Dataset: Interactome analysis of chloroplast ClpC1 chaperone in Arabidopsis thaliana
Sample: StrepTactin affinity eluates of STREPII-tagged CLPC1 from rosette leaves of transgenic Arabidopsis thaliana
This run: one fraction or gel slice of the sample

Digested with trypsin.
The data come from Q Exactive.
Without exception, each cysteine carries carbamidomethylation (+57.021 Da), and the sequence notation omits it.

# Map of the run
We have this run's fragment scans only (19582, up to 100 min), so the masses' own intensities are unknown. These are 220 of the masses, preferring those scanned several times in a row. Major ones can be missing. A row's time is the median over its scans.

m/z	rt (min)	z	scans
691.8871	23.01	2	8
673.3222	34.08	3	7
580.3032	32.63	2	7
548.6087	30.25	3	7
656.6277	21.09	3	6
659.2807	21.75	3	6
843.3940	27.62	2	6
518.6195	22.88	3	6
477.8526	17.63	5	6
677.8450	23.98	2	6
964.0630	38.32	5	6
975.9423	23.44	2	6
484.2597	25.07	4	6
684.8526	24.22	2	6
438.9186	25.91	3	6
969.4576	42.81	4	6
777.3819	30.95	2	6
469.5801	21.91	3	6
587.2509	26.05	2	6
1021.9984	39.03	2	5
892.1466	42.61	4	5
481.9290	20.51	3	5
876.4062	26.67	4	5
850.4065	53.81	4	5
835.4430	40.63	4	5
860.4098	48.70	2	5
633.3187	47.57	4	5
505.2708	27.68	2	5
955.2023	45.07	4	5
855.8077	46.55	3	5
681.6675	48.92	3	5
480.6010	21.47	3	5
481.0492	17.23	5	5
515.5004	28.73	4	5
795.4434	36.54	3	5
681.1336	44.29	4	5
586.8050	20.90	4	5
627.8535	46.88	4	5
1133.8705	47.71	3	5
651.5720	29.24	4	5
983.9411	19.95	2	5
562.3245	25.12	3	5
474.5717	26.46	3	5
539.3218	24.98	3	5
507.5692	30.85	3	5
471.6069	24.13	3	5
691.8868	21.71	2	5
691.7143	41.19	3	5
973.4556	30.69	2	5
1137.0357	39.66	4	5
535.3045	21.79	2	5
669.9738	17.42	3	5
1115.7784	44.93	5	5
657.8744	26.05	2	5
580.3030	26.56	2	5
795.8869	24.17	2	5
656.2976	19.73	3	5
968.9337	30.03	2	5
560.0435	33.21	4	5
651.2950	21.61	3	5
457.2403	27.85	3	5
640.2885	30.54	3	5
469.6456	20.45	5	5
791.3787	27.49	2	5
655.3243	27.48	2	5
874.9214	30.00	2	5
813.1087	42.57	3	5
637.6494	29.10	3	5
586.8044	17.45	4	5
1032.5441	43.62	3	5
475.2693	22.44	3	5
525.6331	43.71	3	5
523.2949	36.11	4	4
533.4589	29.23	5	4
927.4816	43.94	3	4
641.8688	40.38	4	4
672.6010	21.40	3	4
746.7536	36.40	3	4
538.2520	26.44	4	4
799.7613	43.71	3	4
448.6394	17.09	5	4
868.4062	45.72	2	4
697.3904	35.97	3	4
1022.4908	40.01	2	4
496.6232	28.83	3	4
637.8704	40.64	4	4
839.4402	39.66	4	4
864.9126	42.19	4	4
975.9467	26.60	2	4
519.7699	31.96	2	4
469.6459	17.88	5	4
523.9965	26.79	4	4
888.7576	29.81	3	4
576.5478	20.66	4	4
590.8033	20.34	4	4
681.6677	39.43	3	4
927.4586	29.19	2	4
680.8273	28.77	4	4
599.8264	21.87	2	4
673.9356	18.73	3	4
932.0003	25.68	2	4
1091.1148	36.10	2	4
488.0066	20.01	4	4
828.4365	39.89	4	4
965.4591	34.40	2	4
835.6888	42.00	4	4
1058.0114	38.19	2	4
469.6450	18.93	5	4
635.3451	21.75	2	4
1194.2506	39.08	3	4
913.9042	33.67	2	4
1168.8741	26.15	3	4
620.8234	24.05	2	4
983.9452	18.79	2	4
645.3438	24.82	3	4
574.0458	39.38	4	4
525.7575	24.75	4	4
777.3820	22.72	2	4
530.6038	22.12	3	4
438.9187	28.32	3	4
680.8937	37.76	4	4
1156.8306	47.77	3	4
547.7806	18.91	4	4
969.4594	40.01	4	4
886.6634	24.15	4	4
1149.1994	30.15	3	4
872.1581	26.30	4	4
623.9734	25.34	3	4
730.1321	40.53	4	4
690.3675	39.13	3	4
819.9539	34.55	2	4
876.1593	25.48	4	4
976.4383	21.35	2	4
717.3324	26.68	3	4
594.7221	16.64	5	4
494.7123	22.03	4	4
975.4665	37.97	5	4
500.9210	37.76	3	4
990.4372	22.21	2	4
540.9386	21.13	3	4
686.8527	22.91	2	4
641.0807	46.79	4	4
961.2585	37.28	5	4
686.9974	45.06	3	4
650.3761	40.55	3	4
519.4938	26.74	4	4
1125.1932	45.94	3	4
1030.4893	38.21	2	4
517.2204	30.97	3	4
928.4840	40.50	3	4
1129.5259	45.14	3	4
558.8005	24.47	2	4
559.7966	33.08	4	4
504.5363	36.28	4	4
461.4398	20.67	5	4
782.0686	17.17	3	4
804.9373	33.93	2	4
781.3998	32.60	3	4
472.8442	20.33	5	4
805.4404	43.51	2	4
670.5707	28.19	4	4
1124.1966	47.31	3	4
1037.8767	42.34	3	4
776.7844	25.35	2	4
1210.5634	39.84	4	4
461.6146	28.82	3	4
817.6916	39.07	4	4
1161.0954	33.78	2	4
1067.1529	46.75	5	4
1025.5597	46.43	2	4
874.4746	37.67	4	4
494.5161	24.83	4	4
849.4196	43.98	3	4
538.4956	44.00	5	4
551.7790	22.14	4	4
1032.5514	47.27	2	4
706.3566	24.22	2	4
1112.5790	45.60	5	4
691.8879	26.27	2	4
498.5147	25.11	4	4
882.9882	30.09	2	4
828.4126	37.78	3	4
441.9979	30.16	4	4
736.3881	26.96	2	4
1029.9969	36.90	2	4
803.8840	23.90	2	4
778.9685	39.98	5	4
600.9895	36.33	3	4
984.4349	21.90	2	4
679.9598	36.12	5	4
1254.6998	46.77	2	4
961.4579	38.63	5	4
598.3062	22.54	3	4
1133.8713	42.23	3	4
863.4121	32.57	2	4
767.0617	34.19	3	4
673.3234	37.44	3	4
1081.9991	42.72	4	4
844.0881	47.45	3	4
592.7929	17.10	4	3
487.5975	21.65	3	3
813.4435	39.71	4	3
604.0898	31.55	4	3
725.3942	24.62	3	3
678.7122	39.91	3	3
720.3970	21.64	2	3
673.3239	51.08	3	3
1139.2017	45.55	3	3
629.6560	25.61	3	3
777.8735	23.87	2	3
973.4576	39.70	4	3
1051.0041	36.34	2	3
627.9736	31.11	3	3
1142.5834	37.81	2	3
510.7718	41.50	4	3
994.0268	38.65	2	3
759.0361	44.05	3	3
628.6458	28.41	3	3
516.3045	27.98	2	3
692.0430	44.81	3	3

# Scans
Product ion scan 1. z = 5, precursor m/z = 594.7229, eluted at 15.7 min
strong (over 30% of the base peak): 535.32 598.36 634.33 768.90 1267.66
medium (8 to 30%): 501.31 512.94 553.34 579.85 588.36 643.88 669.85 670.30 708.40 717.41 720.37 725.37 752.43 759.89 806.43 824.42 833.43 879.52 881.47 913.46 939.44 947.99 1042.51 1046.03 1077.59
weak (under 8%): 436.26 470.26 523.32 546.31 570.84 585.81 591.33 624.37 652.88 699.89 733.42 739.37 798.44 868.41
Proposed peptide: EVKPVPTKPVTQEPTAPKEDEAPPKEK - secure, 99%
Peak identities: 436.26 b4-H2O, 501.31 y4, 512.94 y14³⁺, 523.32 PVPTK internal, 535.32 b5-H2O, 553.34 b5, 579.85 b11-H2O²⁺, 585.81 y10²⁺, 591.33 precursor-NH3⁵⁺, 598.36 y5, 624.37 PTKPVT internal, 634.33 y11²⁺, 643.88 b12-H2O²⁺, 652.88 b12²⁺, 669.85 y12²⁺, 708.40 b13-H2O²⁺, 717.41 b13²⁺, 720.37 y13²⁺, 733.42 b7-H2O, 759.89 y14-H2O²⁺, 768.90 y14²⁺, 798.44 y7, 806.43 y22³⁺, 824.42 y15-H2O²⁺, 833.43 y15²⁺, 879.52 b8, 913.46 y8, 947.99 y17²⁺, 1042.51 y9, 1046.03 y19²⁺, 1077.59 b20-H2O²⁺, 1267.66 y11

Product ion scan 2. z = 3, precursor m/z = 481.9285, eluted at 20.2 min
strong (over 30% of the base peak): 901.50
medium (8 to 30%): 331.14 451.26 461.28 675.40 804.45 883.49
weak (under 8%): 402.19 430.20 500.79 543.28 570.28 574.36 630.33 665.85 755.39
Proposed peptide: IASGDVPETIEGKK - secure, 99%
Peak identities: 451.26 y8²⁺, 461.28 y4, 500.79 y9²⁺, 543.28 b6, 570.28 PETIE internal, 574.36 y5, 630.33 y12²⁺, 665.85 y13²⁺, 675.40 y6, 804.45 y7, 883.49 y8-H2O, 901.50 y8

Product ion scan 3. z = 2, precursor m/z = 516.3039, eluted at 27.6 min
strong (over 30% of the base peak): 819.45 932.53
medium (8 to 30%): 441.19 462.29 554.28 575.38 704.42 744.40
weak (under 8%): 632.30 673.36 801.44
Proposed peptide: VLDELTLTK - secure, 99%
Peak identities: 462.29 y4, 575.38 y5, 704.42 y6, 801.44 y7-H2O, 819.45 y7, 932.53 y8

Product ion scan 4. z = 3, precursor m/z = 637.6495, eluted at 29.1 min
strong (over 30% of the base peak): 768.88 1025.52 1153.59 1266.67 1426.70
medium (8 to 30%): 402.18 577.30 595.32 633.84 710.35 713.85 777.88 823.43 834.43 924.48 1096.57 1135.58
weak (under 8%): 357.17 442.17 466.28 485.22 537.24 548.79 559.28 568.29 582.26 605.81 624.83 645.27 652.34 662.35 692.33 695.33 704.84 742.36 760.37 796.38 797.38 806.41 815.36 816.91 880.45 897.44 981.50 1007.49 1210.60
Proposed peptide: NIESKEGQGEEYIKMR - probable, 90%
Peak identities: 357.17 b3, 568.29 y9-H2O²⁺, 577.30 y9²⁺, 605.81 y10²⁺, 768.88 y13-H2O²⁺, 777.88 y13²⁺, 1007.49 y8-H2O, 1025.52 y8, 1135.58 y9-H2O, 1153.59 y9, 1210.60 y10

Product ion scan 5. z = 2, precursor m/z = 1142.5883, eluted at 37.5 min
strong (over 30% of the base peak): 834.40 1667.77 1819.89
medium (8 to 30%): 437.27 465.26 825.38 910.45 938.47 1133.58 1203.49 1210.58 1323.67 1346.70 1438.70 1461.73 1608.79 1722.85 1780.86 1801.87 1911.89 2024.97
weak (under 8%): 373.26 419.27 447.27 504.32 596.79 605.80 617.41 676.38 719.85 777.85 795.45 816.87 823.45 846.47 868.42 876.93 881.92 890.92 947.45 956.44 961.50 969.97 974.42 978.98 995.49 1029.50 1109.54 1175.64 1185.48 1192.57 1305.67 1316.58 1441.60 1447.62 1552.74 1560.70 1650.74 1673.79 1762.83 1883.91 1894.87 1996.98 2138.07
Proposed peptide: IITHPNFN[Deamidated]GNTLDNDIMLIK - secure, 99%
Peak identities: 447.27 b4-H2O, 504.32 y4, 596.79 b11-H2O²⁺, 605.80 b11²⁺, 617.41 y5, 676.38 b6, 719.85 b13²⁺, 795.45 a7, 823.45 b7, 825.38 b15-H2O²⁺, 834.40 b15²⁺, 846.47 y7, 881.92 b16-H2O²⁺, 890.92 b16²⁺, 910.45 y16²⁺, 938.47 b8, 947.45 b17-H2O²⁺, 961.50 y8, 969.97 y17-H2O²⁺, 978.98 y17²⁺, 995.49 b9, 1029.50 y18²⁺, 1109.54 b10, 1133.58 precursor-H2O²⁺, 1175.64 y10, 1192.57 b11-H2O, 1210.58 b11, 1305.67 b12-H2O, 1323.67 b12, 1346.70 y12, 1438.70 b13, 1461.73 y13, 1552.74 b14, 1608.79 y14, 1650.74 b15-NH3, 1667.77 b15, 1722.85 y15, 1762.83 b16-H2O, 1780.86 b16, 1801.87 y16-H2O, 1819.89 y16, 1883.91 a17, 1894.87 b17-NH3, 1911.89 b17, 1996.98 a18, 2024.97 b18, 2138.07 b19

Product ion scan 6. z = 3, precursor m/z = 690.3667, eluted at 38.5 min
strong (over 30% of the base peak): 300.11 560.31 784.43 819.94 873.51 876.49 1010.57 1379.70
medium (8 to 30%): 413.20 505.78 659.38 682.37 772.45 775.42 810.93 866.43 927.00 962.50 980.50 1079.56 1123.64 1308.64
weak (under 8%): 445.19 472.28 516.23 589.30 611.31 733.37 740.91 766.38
Proposed peptide: DTTLASVEELHTLVGGADIK - secure, 99%
Peak identities: 413.20 b4-H2O, 445.19 SVEE internal, 505.78 y10²⁺, 560.31 y6, 659.38 y7, 682.37 y13-H2O²⁺, 740.91 y14²⁺, 772.45 y8, 775.42 y15-H2O²⁺, 784.43 y15²⁺, 810.93 y16-H2O²⁺, 819.94 y16²⁺, 873.51 y9, 876.49 y17²⁺, 927.00 y18²⁺, 1010.57 y10, 1123.64 y11

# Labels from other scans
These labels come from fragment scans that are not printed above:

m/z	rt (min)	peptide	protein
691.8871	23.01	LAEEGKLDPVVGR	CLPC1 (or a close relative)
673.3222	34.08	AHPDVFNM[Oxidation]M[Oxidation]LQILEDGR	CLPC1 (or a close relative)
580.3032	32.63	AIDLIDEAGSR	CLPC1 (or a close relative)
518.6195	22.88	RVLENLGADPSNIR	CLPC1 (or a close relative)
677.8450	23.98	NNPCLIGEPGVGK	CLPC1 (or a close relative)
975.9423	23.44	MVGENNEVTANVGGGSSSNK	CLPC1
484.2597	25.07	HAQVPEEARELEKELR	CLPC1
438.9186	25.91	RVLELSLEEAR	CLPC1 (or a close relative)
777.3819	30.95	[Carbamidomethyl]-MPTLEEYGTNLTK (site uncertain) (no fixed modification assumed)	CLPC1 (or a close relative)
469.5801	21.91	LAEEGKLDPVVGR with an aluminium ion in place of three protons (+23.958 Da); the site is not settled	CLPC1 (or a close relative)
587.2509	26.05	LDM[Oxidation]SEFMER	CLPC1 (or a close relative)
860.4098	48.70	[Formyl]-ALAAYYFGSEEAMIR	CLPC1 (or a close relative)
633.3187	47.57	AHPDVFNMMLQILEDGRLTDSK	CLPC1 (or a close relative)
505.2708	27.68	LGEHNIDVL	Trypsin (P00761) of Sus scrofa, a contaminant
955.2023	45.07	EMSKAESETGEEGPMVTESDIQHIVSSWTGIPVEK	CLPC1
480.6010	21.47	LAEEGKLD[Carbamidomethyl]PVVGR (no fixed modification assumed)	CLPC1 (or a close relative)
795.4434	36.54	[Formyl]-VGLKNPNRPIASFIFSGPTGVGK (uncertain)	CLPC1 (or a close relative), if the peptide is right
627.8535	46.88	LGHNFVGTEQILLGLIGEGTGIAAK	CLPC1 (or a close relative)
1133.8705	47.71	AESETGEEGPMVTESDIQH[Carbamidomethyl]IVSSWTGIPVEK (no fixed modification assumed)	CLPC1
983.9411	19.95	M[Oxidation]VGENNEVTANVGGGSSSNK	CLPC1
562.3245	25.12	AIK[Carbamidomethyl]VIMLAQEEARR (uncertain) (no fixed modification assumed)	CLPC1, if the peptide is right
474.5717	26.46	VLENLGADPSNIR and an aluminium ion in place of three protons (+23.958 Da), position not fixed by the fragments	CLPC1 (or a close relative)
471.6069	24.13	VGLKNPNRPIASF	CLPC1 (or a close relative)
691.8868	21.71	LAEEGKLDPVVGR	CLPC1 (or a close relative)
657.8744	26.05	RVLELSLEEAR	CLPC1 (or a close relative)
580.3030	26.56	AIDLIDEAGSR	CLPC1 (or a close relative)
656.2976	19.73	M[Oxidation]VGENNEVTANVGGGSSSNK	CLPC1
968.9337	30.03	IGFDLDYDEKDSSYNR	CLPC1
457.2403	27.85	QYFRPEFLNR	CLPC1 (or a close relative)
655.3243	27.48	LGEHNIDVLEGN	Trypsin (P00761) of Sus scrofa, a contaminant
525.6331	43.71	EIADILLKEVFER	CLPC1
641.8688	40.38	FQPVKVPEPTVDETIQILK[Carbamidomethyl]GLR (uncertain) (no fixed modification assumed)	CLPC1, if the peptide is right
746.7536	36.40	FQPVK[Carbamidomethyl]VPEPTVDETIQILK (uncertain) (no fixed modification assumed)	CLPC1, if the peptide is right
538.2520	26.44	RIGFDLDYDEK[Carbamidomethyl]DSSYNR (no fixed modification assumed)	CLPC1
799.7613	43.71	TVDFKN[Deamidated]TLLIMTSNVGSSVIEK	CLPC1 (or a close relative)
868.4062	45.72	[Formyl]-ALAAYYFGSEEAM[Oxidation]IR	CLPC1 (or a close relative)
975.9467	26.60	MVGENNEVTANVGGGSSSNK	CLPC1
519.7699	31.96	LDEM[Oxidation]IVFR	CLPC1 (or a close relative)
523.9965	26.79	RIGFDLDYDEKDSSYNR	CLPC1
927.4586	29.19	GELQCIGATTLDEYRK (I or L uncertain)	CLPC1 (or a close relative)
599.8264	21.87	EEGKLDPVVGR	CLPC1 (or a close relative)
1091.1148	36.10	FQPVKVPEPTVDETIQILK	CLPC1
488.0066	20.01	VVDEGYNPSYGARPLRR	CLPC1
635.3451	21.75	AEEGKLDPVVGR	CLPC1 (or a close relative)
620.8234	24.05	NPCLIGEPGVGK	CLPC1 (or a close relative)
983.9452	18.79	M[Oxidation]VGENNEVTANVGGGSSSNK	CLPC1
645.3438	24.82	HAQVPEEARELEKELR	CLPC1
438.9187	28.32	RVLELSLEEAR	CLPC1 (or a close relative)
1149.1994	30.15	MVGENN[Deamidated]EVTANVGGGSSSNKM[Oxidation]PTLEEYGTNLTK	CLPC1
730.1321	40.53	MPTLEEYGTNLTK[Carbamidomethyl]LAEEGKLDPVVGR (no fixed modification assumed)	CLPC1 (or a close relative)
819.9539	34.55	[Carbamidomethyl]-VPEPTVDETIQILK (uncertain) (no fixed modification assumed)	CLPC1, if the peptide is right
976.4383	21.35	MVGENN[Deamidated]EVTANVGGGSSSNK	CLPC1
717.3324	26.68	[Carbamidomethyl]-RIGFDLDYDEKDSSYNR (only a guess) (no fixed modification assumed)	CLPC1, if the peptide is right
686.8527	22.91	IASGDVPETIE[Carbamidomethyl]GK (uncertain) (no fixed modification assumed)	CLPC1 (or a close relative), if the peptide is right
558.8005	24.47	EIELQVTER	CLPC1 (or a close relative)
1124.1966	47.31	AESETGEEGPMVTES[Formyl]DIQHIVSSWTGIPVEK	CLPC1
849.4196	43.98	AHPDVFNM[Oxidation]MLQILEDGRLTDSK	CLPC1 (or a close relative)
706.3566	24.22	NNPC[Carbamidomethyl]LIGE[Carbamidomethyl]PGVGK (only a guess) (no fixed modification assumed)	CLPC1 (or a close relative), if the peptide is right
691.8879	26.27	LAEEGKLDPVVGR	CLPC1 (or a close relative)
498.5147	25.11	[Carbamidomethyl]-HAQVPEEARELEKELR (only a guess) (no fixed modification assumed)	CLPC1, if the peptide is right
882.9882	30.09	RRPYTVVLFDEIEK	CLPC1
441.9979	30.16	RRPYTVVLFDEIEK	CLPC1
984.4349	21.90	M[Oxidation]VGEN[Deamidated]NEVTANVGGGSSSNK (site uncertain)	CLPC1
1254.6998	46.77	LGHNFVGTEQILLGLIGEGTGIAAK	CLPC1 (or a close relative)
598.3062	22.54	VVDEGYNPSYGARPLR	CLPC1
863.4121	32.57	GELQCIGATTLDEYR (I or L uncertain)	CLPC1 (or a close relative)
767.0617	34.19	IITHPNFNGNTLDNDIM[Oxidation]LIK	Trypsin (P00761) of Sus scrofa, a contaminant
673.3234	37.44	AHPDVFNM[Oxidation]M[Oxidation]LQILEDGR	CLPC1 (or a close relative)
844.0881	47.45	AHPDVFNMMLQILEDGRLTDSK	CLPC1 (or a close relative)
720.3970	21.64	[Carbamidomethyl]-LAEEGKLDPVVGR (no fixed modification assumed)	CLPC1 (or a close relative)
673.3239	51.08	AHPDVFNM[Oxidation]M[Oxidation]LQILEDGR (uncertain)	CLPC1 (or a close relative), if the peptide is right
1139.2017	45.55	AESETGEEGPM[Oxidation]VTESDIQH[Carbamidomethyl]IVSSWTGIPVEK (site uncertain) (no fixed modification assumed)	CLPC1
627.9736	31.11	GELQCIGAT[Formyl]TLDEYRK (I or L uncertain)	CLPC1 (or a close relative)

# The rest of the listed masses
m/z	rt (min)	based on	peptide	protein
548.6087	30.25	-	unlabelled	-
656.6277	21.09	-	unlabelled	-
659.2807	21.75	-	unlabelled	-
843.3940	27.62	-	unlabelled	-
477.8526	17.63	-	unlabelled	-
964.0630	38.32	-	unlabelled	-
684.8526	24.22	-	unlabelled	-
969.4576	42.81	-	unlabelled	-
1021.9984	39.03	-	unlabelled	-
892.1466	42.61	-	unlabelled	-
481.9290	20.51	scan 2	IASGDVPETIEGKK	CLPC1
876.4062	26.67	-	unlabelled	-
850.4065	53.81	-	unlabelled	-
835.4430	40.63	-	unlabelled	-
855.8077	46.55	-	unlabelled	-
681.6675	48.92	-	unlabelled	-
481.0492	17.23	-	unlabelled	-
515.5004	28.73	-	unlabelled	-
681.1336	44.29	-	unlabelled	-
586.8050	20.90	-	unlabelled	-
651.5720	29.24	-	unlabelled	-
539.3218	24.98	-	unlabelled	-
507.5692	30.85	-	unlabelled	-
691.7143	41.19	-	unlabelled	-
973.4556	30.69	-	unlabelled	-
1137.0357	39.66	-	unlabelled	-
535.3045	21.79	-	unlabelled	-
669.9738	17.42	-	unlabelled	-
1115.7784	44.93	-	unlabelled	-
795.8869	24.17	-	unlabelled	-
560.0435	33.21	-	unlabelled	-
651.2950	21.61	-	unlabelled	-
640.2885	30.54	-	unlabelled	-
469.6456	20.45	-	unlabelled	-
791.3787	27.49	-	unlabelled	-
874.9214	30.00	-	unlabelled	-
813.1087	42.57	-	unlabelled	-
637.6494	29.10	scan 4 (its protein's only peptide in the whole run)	NIESKEGQGEEYIKMR	Uncharacterized protein (Q56X70) (rests on one peptide)
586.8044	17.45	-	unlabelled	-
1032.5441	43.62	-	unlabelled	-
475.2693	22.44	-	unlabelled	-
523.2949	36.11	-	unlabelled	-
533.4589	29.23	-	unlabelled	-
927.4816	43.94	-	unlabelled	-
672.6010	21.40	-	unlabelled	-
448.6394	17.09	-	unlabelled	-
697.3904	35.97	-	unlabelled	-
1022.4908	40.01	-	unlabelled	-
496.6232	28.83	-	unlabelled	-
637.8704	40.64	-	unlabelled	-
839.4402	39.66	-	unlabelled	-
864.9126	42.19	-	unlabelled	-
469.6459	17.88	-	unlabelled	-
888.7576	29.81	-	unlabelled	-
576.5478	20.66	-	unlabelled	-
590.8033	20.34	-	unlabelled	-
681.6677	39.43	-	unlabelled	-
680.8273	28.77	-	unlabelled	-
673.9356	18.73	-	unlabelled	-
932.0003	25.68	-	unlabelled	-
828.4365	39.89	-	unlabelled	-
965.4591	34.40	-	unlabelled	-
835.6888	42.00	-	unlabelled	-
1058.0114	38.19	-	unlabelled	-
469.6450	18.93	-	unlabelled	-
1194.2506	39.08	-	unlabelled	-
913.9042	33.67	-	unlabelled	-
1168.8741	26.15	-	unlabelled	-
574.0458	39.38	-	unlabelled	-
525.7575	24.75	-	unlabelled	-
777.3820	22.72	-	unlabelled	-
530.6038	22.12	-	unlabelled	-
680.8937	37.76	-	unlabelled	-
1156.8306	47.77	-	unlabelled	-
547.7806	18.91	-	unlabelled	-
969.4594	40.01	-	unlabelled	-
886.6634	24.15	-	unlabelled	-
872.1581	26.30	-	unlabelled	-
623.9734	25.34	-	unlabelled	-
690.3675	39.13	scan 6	DTTLASVEELHTLVGGADIK	BIG5
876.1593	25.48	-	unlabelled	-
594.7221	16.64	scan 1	EVKPVPTKPVTQEPTAPKEDEAPPKEK	TIC62
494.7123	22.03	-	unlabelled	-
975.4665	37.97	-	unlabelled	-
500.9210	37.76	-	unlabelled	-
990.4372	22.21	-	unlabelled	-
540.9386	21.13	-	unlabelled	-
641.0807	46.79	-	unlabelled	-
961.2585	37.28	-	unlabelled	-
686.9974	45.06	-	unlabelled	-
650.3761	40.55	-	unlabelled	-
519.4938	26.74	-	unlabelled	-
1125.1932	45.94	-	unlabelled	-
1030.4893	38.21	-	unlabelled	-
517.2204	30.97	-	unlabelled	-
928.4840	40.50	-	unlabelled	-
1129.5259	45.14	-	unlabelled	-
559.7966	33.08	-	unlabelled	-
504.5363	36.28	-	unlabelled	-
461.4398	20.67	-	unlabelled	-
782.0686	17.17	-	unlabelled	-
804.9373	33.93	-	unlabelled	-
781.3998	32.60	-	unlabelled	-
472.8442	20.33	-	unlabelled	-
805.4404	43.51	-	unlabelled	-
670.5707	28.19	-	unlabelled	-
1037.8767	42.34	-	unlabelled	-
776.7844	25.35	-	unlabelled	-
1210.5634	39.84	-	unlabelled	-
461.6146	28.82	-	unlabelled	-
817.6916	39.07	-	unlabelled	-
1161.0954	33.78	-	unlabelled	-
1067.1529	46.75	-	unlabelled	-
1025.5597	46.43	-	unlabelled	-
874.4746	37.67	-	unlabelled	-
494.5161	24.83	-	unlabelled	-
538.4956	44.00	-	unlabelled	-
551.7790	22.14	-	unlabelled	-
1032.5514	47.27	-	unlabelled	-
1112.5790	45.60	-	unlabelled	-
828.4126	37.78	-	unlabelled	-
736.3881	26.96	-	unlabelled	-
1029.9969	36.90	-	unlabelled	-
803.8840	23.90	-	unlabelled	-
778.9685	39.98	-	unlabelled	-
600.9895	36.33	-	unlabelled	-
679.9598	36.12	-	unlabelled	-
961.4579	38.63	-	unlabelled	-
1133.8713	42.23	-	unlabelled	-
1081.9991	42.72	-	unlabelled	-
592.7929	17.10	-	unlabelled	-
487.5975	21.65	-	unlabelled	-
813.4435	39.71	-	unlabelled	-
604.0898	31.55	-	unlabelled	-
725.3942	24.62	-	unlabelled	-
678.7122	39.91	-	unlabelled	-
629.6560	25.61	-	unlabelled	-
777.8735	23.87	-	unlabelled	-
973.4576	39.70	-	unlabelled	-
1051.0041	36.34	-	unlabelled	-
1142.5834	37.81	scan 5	IITHPNFN[Deamidated]GNTLDNDIMLIK	Trypsin (P00761) of Sus scrofa, a contaminant
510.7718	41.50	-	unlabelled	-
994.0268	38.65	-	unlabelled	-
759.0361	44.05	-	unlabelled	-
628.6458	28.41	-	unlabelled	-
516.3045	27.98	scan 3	VLDELTLTK	KRT10 of Homo sapiens (or a close relative), a contaminant
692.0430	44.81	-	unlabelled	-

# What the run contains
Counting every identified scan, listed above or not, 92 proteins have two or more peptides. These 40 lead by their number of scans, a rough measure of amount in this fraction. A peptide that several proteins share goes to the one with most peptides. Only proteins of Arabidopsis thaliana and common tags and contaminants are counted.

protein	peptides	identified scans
Chaperone protein ClpC1, chloroplastic (CLPC1, Q9FI56)	195	3417
Trypsin (P00761, Sus scrofa), a common contaminant	25	133
Elongation factor 2 (LOS1, Q9ASR1)	25	43
Heat shock protein 90-5, chloroplastic (HSP90-5, Q9SIF2)	25	29
5-methyltetrahydropteroyltriglutamate--homocysteine methyltransferase 1 (MS1, O50008)	14	23
26S proteasome non-ATPase regulatory subunit 2 homolog A (RPN1A, Q9SIV2)	14	22
Heat shock protein 90-2 (HSP90-2, P55737) (or a close relative)	14	18
Subtilisin-like protease SBT1.8 (SBT1.8, Q9ZUF6)	14	18
Ribulose bisphosphate carboxylase/oxygenase activase, chloroplastic (RCA, P10896)	12	17
Acetyl-coenzyme A carboxylase carboxyl transferase subunit alpha, chloroplastic (CAC3, Q9LD43)	14	15
Chaperone protein ClpD, chloroplastic (CLPD, P42762)	4	15
Subtilisin-like protease SBT1.7 (SBT1.7, O65351)	11	13
Alpha-glucan phosphorylase 2, cytosolic (PHS2, Q9SD76)	11	11
Lipoxygenase 2, chloroplastic (LOX2, P38418)	10	11
Maltase (AT9943_LOCUS18913, A0A7G2FDZ4)	10	11
Protein TIC 62, chloroplastic (TIC62, Q8H0U5)	6	11
Keratin, type II cytoskeletal 1 (KRT1, P04264, Homo sapiens), a common contaminant	9	10
Alpha-amylase 3, chloroplastic (AMY3, Q94A41)	8	10
Delta-1-pyrroline-5-carboxylate synthase A (P5CSA, P54887)	8	10
Endoplasmin homolog (HSP90-7, Q9STX5)	9	9
Coatomer subunit gamma (At4g34450, Q0WW26)	8	8
Cell division control protein 48 homolog A (CDC48A, P54609)	7	8
Heat shock 70 kDa protein 6, chloroplastic (HSP70-6, Q9STW6)	7	8
Probable acyl-CoA dehydrogenase IBR3 (IBR3, Q8RWZ3)	7	8
Importin subunit beta-1 (KPNB1, Q9FJD4)	6	8
Alpha-xylosidase 1 (XYL1, Q9S7Y7)	6	8
Chaperone protein ClpC2, chloroplastic (CLPC2, Q9SXJ7)	6	7
Subtilisin-like protease SBT1.1 (SBTI1.1, Q84WS0)	3	7
DEAD-box ATP-dependent RNA helicase 37 (RH37, Q84W89)	6	6
DExH-box ATP-dependent RNA helicase DExH1 (At2g35920, F4ILR7)	6	6
Sucrose synthase 1 (SUS1, P49040)	6	6
Keratin, type II cytoskeletal 2 epidermal (KRT2, P35908, Homo sapiens), a common contaminant	6	6
Chaperone protein ClpB3, chloroplastic (CLPB3, Q9LF37)	5	6
At4g22010 (SKS4, O65449)	5	6
2-oxoglutarate dehydrogenase, mitochondrial (At3g55410, F4IWV2)	5	5
Elongation factor 1-alpha 1 (A1, P0DH99)	4	5
Patellin-1 (PATL1, Q56WK6)	4	5
Subtilisin-like protease SBT1.3 (SBT1.3, Q9FLI4)	4	5
Transketolase-1, chloroplastic (TKL-1, Q8RWV0)	4	4
Tubulin alpha-2 chain (TUBA2, B9DGT7)	4	4